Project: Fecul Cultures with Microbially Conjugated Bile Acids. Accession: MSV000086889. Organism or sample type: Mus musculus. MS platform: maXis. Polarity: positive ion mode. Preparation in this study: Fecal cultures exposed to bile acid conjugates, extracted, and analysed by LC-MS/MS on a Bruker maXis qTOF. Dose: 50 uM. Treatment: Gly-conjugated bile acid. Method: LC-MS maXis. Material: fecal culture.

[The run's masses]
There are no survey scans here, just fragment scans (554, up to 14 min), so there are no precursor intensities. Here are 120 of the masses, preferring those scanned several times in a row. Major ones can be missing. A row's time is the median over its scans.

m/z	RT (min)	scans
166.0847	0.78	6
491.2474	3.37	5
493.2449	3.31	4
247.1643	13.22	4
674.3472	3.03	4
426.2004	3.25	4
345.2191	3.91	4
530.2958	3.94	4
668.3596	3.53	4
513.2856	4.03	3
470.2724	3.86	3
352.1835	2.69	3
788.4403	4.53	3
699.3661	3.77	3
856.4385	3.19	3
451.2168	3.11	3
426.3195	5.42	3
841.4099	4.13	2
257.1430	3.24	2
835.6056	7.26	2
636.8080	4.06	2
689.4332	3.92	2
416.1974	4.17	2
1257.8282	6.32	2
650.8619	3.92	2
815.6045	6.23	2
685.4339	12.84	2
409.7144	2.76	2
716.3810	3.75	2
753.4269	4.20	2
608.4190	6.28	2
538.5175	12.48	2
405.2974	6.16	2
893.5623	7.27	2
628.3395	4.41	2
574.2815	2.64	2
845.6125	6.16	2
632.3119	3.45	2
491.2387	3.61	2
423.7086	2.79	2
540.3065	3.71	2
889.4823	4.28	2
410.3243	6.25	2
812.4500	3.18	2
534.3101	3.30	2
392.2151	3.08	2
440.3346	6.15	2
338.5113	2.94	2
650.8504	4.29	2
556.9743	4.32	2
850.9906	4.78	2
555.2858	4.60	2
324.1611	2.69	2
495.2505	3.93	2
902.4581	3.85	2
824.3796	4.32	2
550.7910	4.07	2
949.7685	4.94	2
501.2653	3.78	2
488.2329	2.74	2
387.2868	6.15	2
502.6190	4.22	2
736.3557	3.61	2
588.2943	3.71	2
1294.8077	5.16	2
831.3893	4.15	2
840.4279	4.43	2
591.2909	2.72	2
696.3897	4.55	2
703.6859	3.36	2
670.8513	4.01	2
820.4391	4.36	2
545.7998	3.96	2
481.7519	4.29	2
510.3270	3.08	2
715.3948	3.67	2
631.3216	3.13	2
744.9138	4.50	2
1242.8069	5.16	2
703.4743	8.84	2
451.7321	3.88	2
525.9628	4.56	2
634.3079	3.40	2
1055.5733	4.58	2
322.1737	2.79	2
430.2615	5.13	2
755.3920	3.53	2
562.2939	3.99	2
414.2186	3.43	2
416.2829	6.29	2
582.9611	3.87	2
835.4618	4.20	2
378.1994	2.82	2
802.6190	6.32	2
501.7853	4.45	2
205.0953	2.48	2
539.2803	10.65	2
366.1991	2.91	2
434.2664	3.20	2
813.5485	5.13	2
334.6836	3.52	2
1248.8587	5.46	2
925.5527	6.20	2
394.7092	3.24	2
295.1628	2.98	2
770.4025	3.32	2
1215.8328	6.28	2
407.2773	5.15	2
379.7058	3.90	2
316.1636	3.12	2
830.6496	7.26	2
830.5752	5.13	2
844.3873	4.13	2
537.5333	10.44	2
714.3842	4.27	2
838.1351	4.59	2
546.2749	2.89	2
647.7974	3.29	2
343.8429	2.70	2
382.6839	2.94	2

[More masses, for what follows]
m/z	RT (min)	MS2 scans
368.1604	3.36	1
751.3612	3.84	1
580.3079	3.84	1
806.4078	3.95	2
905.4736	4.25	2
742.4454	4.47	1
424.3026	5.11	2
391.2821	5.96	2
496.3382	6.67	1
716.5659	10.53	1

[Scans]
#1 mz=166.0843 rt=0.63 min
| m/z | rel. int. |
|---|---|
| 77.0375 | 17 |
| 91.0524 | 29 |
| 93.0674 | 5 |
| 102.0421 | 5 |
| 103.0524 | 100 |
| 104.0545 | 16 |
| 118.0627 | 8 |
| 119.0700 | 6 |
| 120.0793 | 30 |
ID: Level 2: Phenylalanine | C9H11NO2 | [M+H]+ | NC(Cc1ccccc1)C(=O)O.
Fragment ions:
77.0375: C6H5+ phenyl
91.0524: C7H7+ benzyl/tropylium
103.0524: C8H7+ (CH5NO2 lost)
120.0793: C8H10N+ phenylalanine immonium

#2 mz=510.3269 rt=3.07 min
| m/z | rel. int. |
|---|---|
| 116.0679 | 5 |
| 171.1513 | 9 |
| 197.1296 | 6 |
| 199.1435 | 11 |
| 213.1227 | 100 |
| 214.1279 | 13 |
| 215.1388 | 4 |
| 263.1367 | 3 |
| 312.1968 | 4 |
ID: Likely CC(C)C(N)C(=O)NC(C(=O)NC(C(=O)N1CCCC1C(=O)N1CCCC1C(=O)O)C(C)C)C(C)C or a close isomer (C25H43N5O6, [M+H]+). Class: Polypeptides.
Fragment ions:
197.1296: C15H17+
199.1435: C10H19N2O2+
213.1227: C10H17N2O3+
215.1388: C10H19N2O3+

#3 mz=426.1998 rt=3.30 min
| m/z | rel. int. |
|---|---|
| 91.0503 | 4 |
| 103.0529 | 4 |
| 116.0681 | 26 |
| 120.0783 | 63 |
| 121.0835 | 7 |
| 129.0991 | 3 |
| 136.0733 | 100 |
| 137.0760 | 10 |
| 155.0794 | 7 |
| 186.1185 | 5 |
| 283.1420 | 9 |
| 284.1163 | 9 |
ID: [M+H]+ of C23H27N3O5; a weak lead is Phe-Tyr-Pro, NC(Cc1ccccc1)C(=O)NC(Cc1ccc(O)cc1)C(=O)N1CCCC1C(=O)O or something close to it. Class: Carboxylic acids and derivatives.
Fragment ions:
91.0503: C2H7N2O2+
103.0529: C8H7+
136.0733: C8H10NO+
155.0794: C7H11N2O2+
283.1420: C17H19N2O2+ (C6H9NO3 lost)

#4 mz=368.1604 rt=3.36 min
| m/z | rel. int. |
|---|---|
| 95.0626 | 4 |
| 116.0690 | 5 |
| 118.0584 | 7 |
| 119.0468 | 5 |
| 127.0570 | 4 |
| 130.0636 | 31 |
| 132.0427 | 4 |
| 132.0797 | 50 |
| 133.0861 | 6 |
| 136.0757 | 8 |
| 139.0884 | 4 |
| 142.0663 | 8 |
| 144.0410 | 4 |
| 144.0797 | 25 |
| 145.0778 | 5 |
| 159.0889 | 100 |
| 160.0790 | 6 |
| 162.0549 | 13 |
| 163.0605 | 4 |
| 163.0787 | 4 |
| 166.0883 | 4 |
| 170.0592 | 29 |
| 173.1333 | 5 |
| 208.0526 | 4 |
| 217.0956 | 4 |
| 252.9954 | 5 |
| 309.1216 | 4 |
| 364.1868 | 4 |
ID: Likely Tryptophyltyrosine, NC(Cc1c[nH]c2ccccc12)C(=O)NC(Cc1ccc(O)cc1)C(=O)O or a close isomer (C20H21N3O4, [M+H]+). Class: Carboxylic acids and derivatives.
Fragment ions:
116.0690: C5H10NO2+
130.0636: C9H8N+
132.0797: C9H10N+
136.0757: C8H10NO+
144.0797: C10H10N+
159.0889: C10H11N2+
170.0592: C11H8NO+ (C9H14N2O3 lost)
309.1216: C18H17N2O3+ (C2H5NO lost)

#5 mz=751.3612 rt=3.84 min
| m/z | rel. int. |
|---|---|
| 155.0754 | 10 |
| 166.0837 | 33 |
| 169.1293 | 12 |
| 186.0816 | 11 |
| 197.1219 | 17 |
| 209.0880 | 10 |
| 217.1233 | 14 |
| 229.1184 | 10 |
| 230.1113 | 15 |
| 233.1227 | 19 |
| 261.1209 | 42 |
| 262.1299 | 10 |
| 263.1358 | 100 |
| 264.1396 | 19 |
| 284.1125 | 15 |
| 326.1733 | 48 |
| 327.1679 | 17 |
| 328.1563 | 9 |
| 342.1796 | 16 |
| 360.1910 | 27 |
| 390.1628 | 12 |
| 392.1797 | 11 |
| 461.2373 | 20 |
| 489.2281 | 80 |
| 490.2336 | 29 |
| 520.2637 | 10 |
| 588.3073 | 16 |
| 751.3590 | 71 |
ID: [M+H]+ of C38H50N6O10; a weak lead is CC(C)C(NC(=O)C1CCCN1C(=O)C(N)Cc1ccc(O)cc1)C(=O)NC(CCC(=O)O)C(=O)N1CCCC1C(=O)NC(Cc1ccccc1)C(=O)O or something close to it.
Fragment ions:
197.1219: C5H17N4O4+
230.1113: C9H16N3O4+
233.1227: C8H17N4O4+
261.1209: C14H17N2O3+
262.1299: C17H16N3+
263.1358: C14H19N2O3+
326.1733: C20H24NO3+
327.1679: C19H23N2O3+
390.1628: C19H24N3O6+
751.3590: precursor

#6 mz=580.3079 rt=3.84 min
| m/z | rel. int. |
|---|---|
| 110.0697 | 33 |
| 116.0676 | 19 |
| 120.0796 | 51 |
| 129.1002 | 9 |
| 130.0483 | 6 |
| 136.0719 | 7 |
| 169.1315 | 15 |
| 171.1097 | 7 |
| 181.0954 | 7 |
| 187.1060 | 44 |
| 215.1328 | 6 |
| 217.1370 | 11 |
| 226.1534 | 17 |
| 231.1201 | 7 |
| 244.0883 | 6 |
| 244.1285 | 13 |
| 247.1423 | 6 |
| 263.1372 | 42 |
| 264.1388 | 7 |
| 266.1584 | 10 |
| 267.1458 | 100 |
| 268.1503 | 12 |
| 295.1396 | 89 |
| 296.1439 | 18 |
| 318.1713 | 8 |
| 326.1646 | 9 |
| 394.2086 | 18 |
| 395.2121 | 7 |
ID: Likely CC(NC(=O)C(NC(=O)C(Cc1ccccc1)NC(=O)C(N)Cc1ccccc1)C(C)C)C(=O)N1CCCC1C(=O)O or a close isomer (C31H41N5O6, [M+H]+). Class: Polypeptides.
Fragment ions:
110.0697: C5H8N3+
120.0796: C8H10N+
129.1002: C6H13N2O+
130.0483: C5H8NO3+
169.1315: C9H17N2O+
181.0954: C9H13N2O2+
187.1060: C8H15N2O3+
226.1534: C11H20N3O2+
247.1423: C14H19N2O2+
263.1372: C14H19N2O3+
267.1458: C17H19N2O+
326.1646: C22H20N3+
394.2086: C23H28N3O3+ (C8H14N2O3 lost)

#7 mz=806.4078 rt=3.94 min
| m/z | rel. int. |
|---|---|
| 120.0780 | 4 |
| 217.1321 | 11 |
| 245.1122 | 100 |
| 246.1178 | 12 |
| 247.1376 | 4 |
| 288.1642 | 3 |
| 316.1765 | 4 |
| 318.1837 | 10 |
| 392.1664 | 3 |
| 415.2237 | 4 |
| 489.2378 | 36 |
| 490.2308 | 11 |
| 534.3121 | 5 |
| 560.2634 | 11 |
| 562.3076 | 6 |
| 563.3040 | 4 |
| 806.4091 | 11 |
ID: [M+H]+ of C41H55N7O10; a weak lead is CC(NC(=O)C(NC(=O)C(N)Cc1ccccc1)C(C)C)C(=O)N1CCCC1C(=O)NC(Cc1ccccc1)C(=O)N1CCCC1C(=O)NC(CCC(=O)O)C(=O)O or something close to it. A better scan would help confirm this.
Fragment ions:
217.1321: C13H17N2O+
806.4091: precursor

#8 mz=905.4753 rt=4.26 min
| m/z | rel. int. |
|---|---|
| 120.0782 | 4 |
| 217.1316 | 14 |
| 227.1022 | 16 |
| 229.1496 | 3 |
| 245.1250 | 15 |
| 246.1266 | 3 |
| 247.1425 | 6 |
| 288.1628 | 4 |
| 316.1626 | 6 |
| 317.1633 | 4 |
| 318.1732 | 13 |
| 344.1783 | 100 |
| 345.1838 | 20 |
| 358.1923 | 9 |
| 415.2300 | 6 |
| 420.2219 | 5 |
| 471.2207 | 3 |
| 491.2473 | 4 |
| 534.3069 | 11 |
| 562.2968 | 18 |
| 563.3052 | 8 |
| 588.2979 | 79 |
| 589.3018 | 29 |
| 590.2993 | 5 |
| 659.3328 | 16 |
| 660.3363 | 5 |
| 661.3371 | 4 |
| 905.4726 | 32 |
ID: [M+H]+ of C46H64N8O11; a weak lead is CC(NC(=O)C(NC(=O)C(N)Cc1ccccc1)C(C)C)C(=O)N1CCCC1C(=O)NC(Cc1ccccc1)C(=O)N1CCCC1C(=O)NC(CCC(=O)O)C(=O)NC(C(=O)O)C(C)C or something close to it.
Fragment ions:
217.1316: C13H17N2O+
247.1425: C14H19N2O2+
316.1626: C17H22N3O3+
318.1732: C12H24N5O5+
905.4726: precursor

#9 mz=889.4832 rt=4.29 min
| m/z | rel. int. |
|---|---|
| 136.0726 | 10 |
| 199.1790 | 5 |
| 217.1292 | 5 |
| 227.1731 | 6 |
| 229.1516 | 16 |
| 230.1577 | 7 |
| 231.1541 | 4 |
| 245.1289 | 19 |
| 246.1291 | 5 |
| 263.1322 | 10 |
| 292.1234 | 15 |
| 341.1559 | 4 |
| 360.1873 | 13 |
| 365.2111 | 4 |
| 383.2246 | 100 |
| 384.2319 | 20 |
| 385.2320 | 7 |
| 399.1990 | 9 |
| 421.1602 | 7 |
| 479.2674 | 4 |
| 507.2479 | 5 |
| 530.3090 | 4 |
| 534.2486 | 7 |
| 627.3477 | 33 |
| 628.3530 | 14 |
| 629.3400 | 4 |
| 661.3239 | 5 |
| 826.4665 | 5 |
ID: [M+H]+ of C46H64N8O10; a weak lead is CCC(C)C(NC(=O)C1CCCN1C(=O)CNC(=O)C1CCCN1C(=O)C(Cc1ccccc1)NC(=O)C1CCCN1C(=O)C(Cc1ccc(O)cc1)NC(=O)C(N)C(C)C)C(=O)O or something close to it. Class: Carboxylic acids and derivatives.
Fragment ions:
199.1790: C11H23N2O+
227.1731: C12H23N2O2+
246.1291: C7H16N7O3+
292.1234: C9H18N5O6+
Ranked candidates for C46H64N8O10 [M+H]+:
CCC(C)C(NC(=O)C1CCCN1C(=O)CNC(=O)C1CCCN1C(=O)C(Cc1ccccc1)NC(=O)C1CCCN1C(=O)C(Cc1ccc(O)cc1)NC(=O)C(N)C(C)C)C(=O)O, p=38%
other, p=62%

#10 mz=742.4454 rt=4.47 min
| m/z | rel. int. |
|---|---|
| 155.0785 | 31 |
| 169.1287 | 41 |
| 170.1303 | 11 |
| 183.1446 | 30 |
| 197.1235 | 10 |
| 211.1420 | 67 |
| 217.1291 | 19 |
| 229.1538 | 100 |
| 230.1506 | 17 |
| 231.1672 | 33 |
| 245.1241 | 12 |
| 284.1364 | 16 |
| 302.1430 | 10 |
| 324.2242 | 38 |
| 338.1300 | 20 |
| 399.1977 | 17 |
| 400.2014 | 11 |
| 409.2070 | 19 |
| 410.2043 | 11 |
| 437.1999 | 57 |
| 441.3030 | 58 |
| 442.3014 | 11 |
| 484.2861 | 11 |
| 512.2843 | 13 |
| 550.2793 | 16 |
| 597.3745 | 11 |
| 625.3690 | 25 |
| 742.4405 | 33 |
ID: [M+H]+ of C38H59N7O8; a weak lead is CCC(C)C(NC(=O)C(NC(=O)C1CCCN1C(=O)C(Cc1ccccc1)NC(=O)C1CCCN1C(=O)CN)C(C)CC)C(=O)NC(C(=O)O)C(C)C or something close to it. Class: Polypeptides.
Fragment ions:
197.1235: C5H17N4O4+
211.1420: C11H19N2O2+
229.1538: C11H21N2O3+
231.1672: C11H23N2O3+
284.1364: C16H18N3O2+
302.1430: C11H20N5O5+
324.2242: C17H30N3O3+
410.2043: C23H28N3O4+
441.3030: C22H41N4O5+
512.2843: C27H38N5O5+
742.4405: precursor
Ranked candidates for C38H59N7O8 [M+H]+:
CCC(C)C(NC(=O)C(NC(=O)C1CCCN1C(=O)C(Cc1ccccc1)NC(=O)C1CCCN1C(=O)CN)C(C)CC)C(=O)NC(C(=O)O)C(C)C, p=29%
CCC(C)C(NC(=O)C1CCCN1C(=O)C(Cc1ccccc1)NC(=O)C1CCCN1C(=O)CN)C(=O)NC(CC(C)C)C(=O)NC(C(=O)O)C(C)C, p=22%
other, p=49%

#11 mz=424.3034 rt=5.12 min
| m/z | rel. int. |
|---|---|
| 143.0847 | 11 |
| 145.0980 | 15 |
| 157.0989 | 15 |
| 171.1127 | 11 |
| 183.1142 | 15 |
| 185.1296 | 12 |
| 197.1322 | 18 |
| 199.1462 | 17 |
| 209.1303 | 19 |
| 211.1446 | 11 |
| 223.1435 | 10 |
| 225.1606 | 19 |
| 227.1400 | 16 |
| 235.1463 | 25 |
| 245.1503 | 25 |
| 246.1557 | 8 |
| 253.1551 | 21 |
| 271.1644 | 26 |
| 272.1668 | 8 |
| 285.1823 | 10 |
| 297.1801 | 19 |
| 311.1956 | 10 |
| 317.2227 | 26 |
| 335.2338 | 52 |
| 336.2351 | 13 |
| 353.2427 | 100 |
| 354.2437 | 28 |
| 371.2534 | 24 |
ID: Tentatively 7-Ketodeoxycholic acid, CC(CCC(=O)O)C1CCC2C3C(=O)CC4CC(O)CCC4(C)C3CC(O)C12C (C24H38O5, [M+NH4]+).
Fragment ions:
143.0847: C11H11+
157.0989: C12H13+
183.1142: C14H15+
185.1296: C14H17+
197.1322: C15H17+
199.1462: C15H19+
209.1303: C16H17+
211.1446: C16H19+
225.1606: C17H21+
227.1400: C16H19O+
311.1956: C21H27O2+
335.2338: C24H31O+
353.2427: C24H33O2+
371.2534: C24H35O3+ (2 H2O + NH3 lost)
Ranked candidates for C24H38O5 [M+NH4]+:
7-Ketodeoxycholic acid, CC(CCC(=O)O)C1CCC2C3C(=O)CC4CC(O)CCC4(C)C3CC(O)C12C, p=65%
other, p=35%

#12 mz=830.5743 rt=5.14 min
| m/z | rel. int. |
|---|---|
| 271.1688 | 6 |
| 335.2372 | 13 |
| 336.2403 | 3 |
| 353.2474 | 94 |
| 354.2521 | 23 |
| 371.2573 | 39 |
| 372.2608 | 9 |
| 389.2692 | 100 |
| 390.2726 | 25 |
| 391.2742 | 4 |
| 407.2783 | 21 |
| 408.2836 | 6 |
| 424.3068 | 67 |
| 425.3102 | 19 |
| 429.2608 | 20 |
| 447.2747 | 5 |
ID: Appears at about the same time as scan 11, and the two masses fit one molecule, C24H38O5, as [M+NH4]+ there and [2M+NH4]+ here. Going by this scan only: Likely 3-alpha-7-beta-12-keto, CC(CCC(=O)O)C1CCC2C3C(O)CC4CC(O)CCC4(C)C3CC(=O)C12C (C24H38O5, [2M+NH4]+). Class: Steroids and steroid derivatives. This ion alone may not settle the call.
Fragment ions:
271.1688: C18H23O2+
335.2372: C17H35O6+
353.2474: C17H37O7+
429.2608: C26H37O5+

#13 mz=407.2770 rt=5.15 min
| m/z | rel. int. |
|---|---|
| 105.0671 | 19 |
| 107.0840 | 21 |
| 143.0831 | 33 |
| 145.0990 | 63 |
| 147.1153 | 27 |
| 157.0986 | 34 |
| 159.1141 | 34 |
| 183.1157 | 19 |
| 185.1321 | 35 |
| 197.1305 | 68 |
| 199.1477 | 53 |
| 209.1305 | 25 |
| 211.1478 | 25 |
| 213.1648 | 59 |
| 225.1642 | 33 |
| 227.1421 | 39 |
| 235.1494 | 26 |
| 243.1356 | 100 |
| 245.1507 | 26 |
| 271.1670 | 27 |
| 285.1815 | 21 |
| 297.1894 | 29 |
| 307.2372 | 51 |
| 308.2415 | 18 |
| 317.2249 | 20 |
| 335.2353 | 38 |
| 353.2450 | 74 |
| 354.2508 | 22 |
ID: Appears at about the same time as scan 12, and together they fit one molecule, C24H38O5, as [2M+NH4]+ there and [M+H]+ here. Tentative: 3-alpha-7-beta-12-keto (C24H38O5, [M+H]+), CC(CCC(=O)O)C1CCC2C3C(O)CC4CC(O)CCC4(C)C3CC(=O)C12C, or a close isomer. Compound class: Lipids and lipid-like molecules / Steroids and steroid derivatives.
Fragment ions:
107.0840: C8H11+
143.0831: C11H11+
145.0990: C11H13+
147.1153: C11H15+
157.0986: C12H13+
159.1141: C12H15+
183.1157: C14H15+
185.1321: C14H17+
197.1305: C15H17+
199.1477: C15H19+
209.1305: C16H17+
211.1478: C16H19+
245.1507: C16H21O2+ (C8H18O3 lost)
307.2372: C23H31+
317.2249: C24H29+
335.2353: C24H31O+
353.2450: C24H33O2+ (3 H2O lost)

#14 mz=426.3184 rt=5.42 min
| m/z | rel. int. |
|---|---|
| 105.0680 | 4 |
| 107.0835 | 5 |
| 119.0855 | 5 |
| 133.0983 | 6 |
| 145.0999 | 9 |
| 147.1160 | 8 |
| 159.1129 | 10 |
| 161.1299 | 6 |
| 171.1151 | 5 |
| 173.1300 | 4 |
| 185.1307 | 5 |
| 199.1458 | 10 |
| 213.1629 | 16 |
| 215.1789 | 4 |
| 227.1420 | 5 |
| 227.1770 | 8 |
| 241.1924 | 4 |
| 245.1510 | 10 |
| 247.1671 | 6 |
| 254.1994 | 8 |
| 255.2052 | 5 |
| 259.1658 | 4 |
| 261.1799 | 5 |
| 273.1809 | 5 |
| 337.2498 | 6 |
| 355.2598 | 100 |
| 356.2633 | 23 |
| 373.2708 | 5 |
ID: [M+NH4]+, C24H40O5, CC(CCC(=O)O)C1CCC2C3C(O)CC4CC(O)CCC4(C)C3CC(O)C12C, cholic acid [level 2]. Belongs to Lipids and lipid-like molecules / Steroids and steroid derivatives.
Fragment ions:
105.0680: C8H9+
107.0835: C8H11+
119.0855: C9H11+
145.0999: C11H13+
147.1160: C11H15+
161.1299: C12H17+
171.1151: C13H15+
173.1300: C13H17+
185.1307: C14H17+
199.1458: C15H19+
213.1629: C16H21+
215.1789: C16H23+
227.1420: C16H19O+
227.1770: C17H23+
337.2498: C24H33O+
355.2598: C24H35O2+

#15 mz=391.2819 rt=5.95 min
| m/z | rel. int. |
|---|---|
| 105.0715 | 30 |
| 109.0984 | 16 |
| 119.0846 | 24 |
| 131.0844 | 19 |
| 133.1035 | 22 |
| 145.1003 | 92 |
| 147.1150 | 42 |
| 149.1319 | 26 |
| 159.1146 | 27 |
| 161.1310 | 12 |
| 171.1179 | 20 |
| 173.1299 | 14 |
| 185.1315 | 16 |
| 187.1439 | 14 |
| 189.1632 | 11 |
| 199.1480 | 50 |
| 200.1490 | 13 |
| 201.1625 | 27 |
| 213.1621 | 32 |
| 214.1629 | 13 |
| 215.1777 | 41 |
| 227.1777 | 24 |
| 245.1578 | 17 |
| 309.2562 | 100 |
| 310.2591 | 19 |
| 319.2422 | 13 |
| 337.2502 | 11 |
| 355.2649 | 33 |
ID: Tentative: 12-Ketolithocholic acid (C24H38O4, [M+H]+), C12CCC3CC(O)CCC3(C)C1CC(=O)C1(C)C(C(C)CCC(=O)O)CCC21, or a close isomer. Compound class: Lipids and lipid-like molecules > Steroids and steroid derivatives.
Fragment ions:
145.1003: C11H13+
147.1150: C11H15+
149.1319: C11H17+
159.1146: C12H15+
161.1310: C12H17+
173.1299: C13H17+
185.1315: C14H17+
189.1632: C14H21+
199.1480: C15H19+ (C9H20O4 lost)
201.1625: C15H21+ (C9H18O4 lost)
213.1621: C16H21+ (C8H18O4 lost)
215.1777: C16H23+ (C8H16O4 lost)
227.1777: C17H23+ (C7H16O4 lost)
309.2562: C23H33+
337.2502: C24H33O+ (3 H2O lost)

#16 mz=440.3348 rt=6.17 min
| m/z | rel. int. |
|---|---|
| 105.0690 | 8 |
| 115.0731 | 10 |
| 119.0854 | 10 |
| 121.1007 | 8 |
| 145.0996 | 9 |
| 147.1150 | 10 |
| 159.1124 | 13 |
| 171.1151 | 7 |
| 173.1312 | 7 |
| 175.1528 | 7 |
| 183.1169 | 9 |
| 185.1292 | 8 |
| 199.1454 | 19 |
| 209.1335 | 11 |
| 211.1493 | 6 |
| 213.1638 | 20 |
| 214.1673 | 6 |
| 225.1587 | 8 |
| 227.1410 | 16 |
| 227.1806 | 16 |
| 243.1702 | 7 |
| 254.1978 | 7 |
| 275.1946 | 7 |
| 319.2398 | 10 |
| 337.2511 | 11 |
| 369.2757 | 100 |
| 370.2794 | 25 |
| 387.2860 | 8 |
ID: Likely Cholic Acid, Methyl Ester, COC(=O)CCC(C)C1CCC2C3C(O)CC4CC(O)CCC4(C)C3CC(O)C12C or a close isomer (C25H42O5, [M+NH4]+). Class: Steroids and steroid derivatives.
Fragment ions:
105.0690: C8H9+
115.0731: C6H11O2+
119.0854: C9H11+
121.1007: C9H13+
145.0996: C11H13+
147.1150: C11H15+
171.1151: C13H15+
173.1312: C13H17+
199.1454: C15H19+
227.1410: C16H19O+
337.2511: C24H33O+
369.2757: C25H37O2+
387.2860: C25H39O3+ (2 H2O + NH3 lost)
Ranked candidates for C25H42O5 [M+NH4]+:
Cholic Acid, Methyl Ester, COC(=O)CCC(C)C1CCC2C3C(O)CC4CC(O)CCC4(C)C3CC(O)C12C, p=9%
COC(=O)CCC(C)C1CC(O)C2C3C(O)CC4CC(O)CCC4(C)C3CCC12C, p=6%
other, p=85%

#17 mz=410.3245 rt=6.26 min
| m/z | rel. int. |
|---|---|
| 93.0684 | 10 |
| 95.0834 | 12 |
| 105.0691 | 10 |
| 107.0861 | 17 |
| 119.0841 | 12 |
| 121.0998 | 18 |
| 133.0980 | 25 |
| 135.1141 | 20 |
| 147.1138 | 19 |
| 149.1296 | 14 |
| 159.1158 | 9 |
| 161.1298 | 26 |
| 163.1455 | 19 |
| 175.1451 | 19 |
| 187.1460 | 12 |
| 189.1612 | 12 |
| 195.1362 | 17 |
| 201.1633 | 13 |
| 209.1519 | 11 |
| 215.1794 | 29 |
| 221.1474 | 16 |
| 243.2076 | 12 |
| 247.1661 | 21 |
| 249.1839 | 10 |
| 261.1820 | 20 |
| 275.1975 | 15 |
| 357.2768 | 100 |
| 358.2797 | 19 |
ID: Likely Deoxycholic acid, CC(CCC(=O)O)C1CCC2C3CCC4CC(O)CCC4(C)C3CC(O)C12C or a close isomer (C24H40O4, [M+NH4]+). A better scan would help confirm this.
Fragment ions:
93.0684: C7H9+
95.0834: C7H11+
105.0691: C8H9+
119.0841: C9H11+
121.0998: C9H13+
159.1158: C12H15+
161.1298: C12H17+
163.1455: C12H19+
175.1451: C13H19+
187.1460: C14H19+
189.1612: C14H21+
195.1362: C12H19O2+
201.1633: C15H21+
209.1519: C13H21O2+
249.1839: C16H25O2+ (C8H19NO2 lost)
357.2768: C24H37O2+ (2 H2O + NH3 lost)
Ranked candidates for C24H40O4 [M+NH4]+:
Deoxycholic acid, CC(CCC(=O)O)C1CCC2C3CCC4CC(O)CCC4(C)C3CC(O)C12C, p=43%
11beta,12beta-Dihydroxy-5beta-cholan-24-oic Acid, CC(CCC(=O)O)C1CCC2C3CCC4CCCCC4(C)C3C(O)C(O)C12C, p=9%
CC(CCC(=O)O)C1CCC2C3CCC4CC(O)CCC4(C)C3C(O)CC12C, p=7%
ChenoDeoxyCholic acid, CC(CCC(=O)O)C1CCC2C3C(O)CC4CC(O)CCC4(C)C3CCC12C, p=5%
CC(CCC(=O)O)C1CCC2C3CCC4CC(O)CCC4(CO)C3CCC12C, p=4%
other, p=32%

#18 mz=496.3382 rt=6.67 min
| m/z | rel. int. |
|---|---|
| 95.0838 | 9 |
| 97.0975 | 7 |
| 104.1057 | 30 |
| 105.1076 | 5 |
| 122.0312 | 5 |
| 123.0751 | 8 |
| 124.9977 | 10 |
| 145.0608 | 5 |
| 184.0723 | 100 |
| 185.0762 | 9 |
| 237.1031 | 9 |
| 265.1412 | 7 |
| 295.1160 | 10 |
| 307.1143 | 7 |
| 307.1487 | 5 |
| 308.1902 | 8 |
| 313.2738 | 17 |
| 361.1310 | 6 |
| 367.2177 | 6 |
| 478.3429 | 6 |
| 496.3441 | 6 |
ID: LPC 16:0, C24H50NO7P, [M+H]+; lysophosphatidylcholine by its class-specific fragments.
Fragment ions:
95.0838: C7H11+
104.1057: C5H14NO+
124.9977: C2H6O4P+
184.0723: C5H15NO4P+
265.1412: C15H21O4+

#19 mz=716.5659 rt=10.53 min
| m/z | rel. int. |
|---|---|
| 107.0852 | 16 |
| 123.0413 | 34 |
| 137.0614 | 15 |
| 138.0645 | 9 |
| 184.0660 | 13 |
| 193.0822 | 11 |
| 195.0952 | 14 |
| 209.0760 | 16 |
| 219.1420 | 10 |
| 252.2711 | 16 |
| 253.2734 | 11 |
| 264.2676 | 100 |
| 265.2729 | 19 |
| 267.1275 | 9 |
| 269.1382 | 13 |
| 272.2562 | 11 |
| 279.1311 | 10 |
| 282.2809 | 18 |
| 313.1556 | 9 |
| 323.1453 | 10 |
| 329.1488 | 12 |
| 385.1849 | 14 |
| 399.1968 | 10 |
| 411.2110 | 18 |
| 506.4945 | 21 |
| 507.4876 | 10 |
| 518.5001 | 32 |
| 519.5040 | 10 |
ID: Tentatively the lipid HexCer 34:0;O4 (C40H79NO10, [M+H-H2O]+).

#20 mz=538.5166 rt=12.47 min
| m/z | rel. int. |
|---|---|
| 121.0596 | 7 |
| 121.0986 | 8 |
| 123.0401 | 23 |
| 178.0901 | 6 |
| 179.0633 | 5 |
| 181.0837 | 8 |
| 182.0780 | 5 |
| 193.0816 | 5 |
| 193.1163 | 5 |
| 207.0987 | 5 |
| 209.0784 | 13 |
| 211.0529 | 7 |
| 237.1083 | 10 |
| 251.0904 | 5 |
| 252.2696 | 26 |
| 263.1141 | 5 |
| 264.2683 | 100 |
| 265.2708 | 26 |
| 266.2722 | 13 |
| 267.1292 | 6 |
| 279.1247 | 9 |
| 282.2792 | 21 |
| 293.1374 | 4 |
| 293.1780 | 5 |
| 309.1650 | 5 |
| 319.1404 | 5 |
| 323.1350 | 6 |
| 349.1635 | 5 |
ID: Cer 18:1;O2/16:0, C34H67NO3, [M+H]+; ceramide by its class-specific fragments.
Fragment ions:
264.2683: C18H34N+

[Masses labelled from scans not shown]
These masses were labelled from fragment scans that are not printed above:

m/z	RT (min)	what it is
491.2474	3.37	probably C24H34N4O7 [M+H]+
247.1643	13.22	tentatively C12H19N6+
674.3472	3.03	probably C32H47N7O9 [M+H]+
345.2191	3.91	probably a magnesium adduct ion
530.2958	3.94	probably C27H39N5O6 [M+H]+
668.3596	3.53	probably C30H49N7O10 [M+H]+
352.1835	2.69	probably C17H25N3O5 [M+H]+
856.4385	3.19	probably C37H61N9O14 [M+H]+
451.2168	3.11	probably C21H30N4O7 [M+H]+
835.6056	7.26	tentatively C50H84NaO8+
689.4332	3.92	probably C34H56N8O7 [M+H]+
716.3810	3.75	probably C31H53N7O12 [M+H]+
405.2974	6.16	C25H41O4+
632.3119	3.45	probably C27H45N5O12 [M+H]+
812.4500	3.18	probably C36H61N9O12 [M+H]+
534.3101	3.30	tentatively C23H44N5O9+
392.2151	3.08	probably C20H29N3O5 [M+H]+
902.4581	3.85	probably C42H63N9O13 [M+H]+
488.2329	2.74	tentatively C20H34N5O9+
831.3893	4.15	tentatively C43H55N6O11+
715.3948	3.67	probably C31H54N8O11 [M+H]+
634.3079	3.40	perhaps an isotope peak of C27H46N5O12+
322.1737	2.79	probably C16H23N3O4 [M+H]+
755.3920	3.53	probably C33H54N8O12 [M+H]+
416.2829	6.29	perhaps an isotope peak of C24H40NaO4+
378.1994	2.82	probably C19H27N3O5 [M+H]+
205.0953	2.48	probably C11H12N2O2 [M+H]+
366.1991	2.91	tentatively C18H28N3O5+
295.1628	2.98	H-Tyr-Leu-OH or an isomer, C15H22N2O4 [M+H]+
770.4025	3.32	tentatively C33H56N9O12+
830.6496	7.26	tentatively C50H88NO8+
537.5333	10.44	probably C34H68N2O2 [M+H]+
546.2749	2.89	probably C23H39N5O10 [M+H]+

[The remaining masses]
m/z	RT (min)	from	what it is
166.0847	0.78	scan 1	putatively Phenylalanine, C9H11NO2 [M+H]+
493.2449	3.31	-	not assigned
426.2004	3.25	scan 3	tentatively Phe-Tyr-Pro or an isomer, C23H27N3O5 [M+H]+
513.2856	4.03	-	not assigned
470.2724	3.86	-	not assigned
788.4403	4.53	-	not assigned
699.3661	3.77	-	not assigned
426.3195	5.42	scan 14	putatively cholic acid, C24H40O5 [M+NH4]+
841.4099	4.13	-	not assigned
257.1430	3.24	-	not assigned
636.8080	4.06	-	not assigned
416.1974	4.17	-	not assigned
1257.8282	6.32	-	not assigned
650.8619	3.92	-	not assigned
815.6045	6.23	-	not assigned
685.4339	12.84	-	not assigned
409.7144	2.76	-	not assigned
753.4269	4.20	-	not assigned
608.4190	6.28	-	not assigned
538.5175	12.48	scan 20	Cer 18:1;O2/16:0, C34H67NO3 [M+H]+
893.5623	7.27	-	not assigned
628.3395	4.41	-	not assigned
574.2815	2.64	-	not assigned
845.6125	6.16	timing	probably [2M+H]+ of the molecule that gives 440.3346 (likely Cholic Acid, Methyl Ester or an isomer)
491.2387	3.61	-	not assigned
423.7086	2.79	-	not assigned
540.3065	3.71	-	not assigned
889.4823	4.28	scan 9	tentatively CCC(C)C(NC(=O)C1CCCN1C(=O)CNC(=O)C1CCCN1C(=O)C(Cc1ccccc1)NC(=O)C1CCCN1C(=O)C(Cc1ccc(O)cc1)NC(=O)C(N)C(C)C)C(=O)O or an isomer, C46H64N8O10 [M+H]+
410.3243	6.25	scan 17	likely Deoxycholic acid or an isomer, C24H40O4 [M+NH4]+
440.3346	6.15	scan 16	likely Cholic Acid, Methyl Ester or an isomer, C25H42O5 [M+NH4]+
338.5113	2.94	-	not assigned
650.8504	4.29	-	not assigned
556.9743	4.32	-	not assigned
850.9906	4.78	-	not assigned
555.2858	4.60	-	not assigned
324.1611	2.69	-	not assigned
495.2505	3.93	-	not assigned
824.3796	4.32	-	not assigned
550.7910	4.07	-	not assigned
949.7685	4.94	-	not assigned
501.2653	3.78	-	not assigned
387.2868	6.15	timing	probably [M+H-2H2O]+ of the molecule that gives 440.3346 (likely Cholic Acid, Methyl Ester or an isomer)
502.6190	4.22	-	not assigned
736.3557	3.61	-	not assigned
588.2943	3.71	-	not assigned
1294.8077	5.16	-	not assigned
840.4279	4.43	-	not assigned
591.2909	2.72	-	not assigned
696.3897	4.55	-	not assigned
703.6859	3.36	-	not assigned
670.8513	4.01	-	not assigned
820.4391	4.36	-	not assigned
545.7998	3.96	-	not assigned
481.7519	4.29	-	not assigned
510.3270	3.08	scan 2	likely CC(C)C(N)C(=O)NC(C(=O)NC(C(=O)N1CCCC1C(=O)N1CCCC1C(=O)O)C(C)C)C(C)C or an isomer, C25H43N5O6 [M+H]+
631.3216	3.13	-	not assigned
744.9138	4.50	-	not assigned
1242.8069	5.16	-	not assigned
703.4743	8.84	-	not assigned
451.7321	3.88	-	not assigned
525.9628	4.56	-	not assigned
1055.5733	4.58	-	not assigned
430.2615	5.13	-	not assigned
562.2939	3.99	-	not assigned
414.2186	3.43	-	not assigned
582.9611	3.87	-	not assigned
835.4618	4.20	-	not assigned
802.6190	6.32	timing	probably [2M+NH4]+ of the molecule that gives 410.3243 (likely Deoxycholic acid or an isomer)
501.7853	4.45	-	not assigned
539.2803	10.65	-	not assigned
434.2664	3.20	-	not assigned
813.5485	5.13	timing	probably [2M+H]+ of the molecule that gives 830.5752 (likely 3-alpha-7-beta-12-keto)
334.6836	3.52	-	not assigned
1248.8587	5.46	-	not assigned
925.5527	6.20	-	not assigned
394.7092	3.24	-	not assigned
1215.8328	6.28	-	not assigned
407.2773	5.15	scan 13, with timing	probably [M+H]+ of the molecule that gives 830.5752 (likely 3-alpha-7-beta-12-keto)
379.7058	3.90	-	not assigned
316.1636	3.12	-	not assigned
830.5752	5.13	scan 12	likely 3-alpha-7-beta-12-keto, C24H38O5 [2M+NH4]+
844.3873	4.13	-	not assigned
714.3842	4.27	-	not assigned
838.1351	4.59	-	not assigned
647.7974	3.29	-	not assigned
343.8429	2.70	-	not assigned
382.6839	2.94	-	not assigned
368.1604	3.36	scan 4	likely Tryptophyltyrosine or an isomer, C20H21N3O4 [M+H]+
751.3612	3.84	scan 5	tentatively CC(C)C(NC(=O)C1CCCN1C(=O)C(N)Cc1ccc(O)cc1)C(=O)NC(CCC(=O)O)C(=O)N1CCCC1C(=O)NC(Cc1ccccc1)C(=O)O or an isomer, C38H50N6O10 [M+H]+
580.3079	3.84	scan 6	likely CC(NC(=O)C(NC(=O)C(Cc1ccccc1)NC(=O)C(N)Cc1ccccc1)C(C)C)C(=O)N1CCCC1C(=O)O or an isomer, C31H41N5O6 [M+H]+
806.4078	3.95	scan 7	tentatively CC(NC(=O)C(NC(=O)C(N)Cc1ccccc1)C(C)C)C(=O)N1CCCC1C(=O)NC(Cc1ccccc1)C(=O)N1CCCC1C(=O)NC(CCC(=O)O)C(=O)O or an isomer, C41H55N7O10 [M+H]+
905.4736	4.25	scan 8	tentatively CC(NC(=O)C(NC(=O)C(N)Cc1ccccc1)C(C)C)C(=O)N1CCCC1C(=O)NC(Cc1ccccc1)C(=O)N1CCCC1C(=O)NC(CCC(=O)O)C(=O)NC(C(=O)O)C(C)C or an isomer, C46H64N8O11 [M+H]+
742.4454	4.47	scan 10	tentatively CCC(C)C(NC(=O)C(NC(=O)C1CCCN1C(=O)C(Cc1ccccc1)NC(=O)C1CCCN1C(=O)CN)C(C)CC)C(=O)NC(C(=O)O)C(C)C or an isomer, C38H59N7O8 [M+H]+
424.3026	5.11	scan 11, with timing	tentatively 7-Ketodeoxycholic acid, C24H38O5 [M+NH4]+, though it may just be [M+NH4]+ of the molecule that gives 830.5752 (likely 3-alpha-7-beta-12-keto)
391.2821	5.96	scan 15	tentatively 12-Ketolithocholic acid or an isomer, C24H38O4 [M+H]+
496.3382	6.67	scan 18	LPC 16:0, C24H50NO7P [M+H]+
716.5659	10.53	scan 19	tentatively HexCer 34:0;O4, C40H79NO10 [M+H-H2O]+

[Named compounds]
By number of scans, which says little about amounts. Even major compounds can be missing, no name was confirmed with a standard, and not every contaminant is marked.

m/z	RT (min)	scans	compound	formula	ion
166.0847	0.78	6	putatively Phenylalanine	C9H11NO2	[M+H]+
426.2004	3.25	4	tentatively Phe-Tyr-Pro or an isomer	C23H27N3O5	[M+H]+
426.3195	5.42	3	putatively cholic acid	C24H40O5	[M+NH4]+
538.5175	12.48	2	Cer 18:1;O2/16:0	C34H67NO3	[M+H]+
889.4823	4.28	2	tentatively CCC(C)C(NC(=O)C1CCCN1C(=O)CNC(=O)C1CCCN1C(=O)C(Cc1ccccc1)NC(=O)C1CCCN1C(=O)C(Cc1ccc(O)cc1)NC(=O)C(N)C(C)C)C(=O)O or an isomer	C46H64N8O10	[M+H]+
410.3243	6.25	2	likely Deoxycholic acid or an isomer	C24H40O4	[M+NH4]+
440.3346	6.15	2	likely Cholic Acid, Methyl Ester or an isomer	C25H42O5	[M+NH4]+
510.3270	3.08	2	likely CC(C)C(N)C(=O)NC(C(=O)NC(C(=O)N1CCCC1C(=O)N1CCCC1C(=O)O)C(C)C)C(C)C or an isomer	C25H43N5O6	[M+H]+
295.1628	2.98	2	H-Tyr-Leu-OH or an isomer	C15H22N2O4	[M+H]+
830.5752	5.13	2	likely 3-alpha-7-beta-12-keto	C24H38O5	[2M+NH4]+
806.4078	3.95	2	tentatively CC(NC(=O)C(NC(=O)C(N)Cc1ccccc1)C(C)C)C(=O)N1CCCC1C(=O)NC(Cc1ccccc1)C(=O)N1CCCC1C(=O)NC(CCC(=O)O)C(=O)O or an isomer	C41H55N7O10	[M+H]+
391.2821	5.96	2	tentatively 12-Ketolithocholic acid or an isomer	C24H38O4	[M+H]+
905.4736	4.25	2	tentatively CC(NC(=O)C(NC(=O)C(N)Cc1ccccc1)C(C)C)C(=O)N1CCCC1C(=O)NC(Cc1ccccc1)C(=O)N1CCCC1C(=O)NC(CCC(=O)O)C(=O)NC(C(=O)O)C(C)C or an isomer	C46H64N8O11	[M+H]+
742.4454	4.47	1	tentatively CCC(C)C(NC(=O)C(NC(=O)C1CCCN1C(=O)C(Cc1ccccc1)NC(=O)C1CCCN1C(=O)CN)C(C)CC)C(=O)NC(C(=O)O)C(C)C or an isomer	C38H59N7O8	[M+H]+
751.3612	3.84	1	tentatively CC(C)C(NC(=O)C1CCCN1C(=O)C(N)Cc1ccc(O)cc1)C(=O)NC(CCC(=O)O)C(=O)N1CCCC1C(=O)NC(Cc1ccccc1)C(=O)O or an isomer	C38H50N6O10	[M+H]+
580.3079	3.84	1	likely CC(NC(=O)C(NC(=O)C(Cc1ccccc1)NC(=O)C(N)Cc1ccccc1)C(C)C)C(=O)N1CCCC1C(=O)O or an isomer	C31H41N5O6	[M+H]+
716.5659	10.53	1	tentatively HexCer 34:0;O4	C40H79NO10	[M+H-H2O]+
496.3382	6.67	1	LPC 16:0	C24H50NO7P	[M+H]+
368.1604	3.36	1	likely Tryptophyltyrosine or an isomer	C20H21N3O4	[M+H]+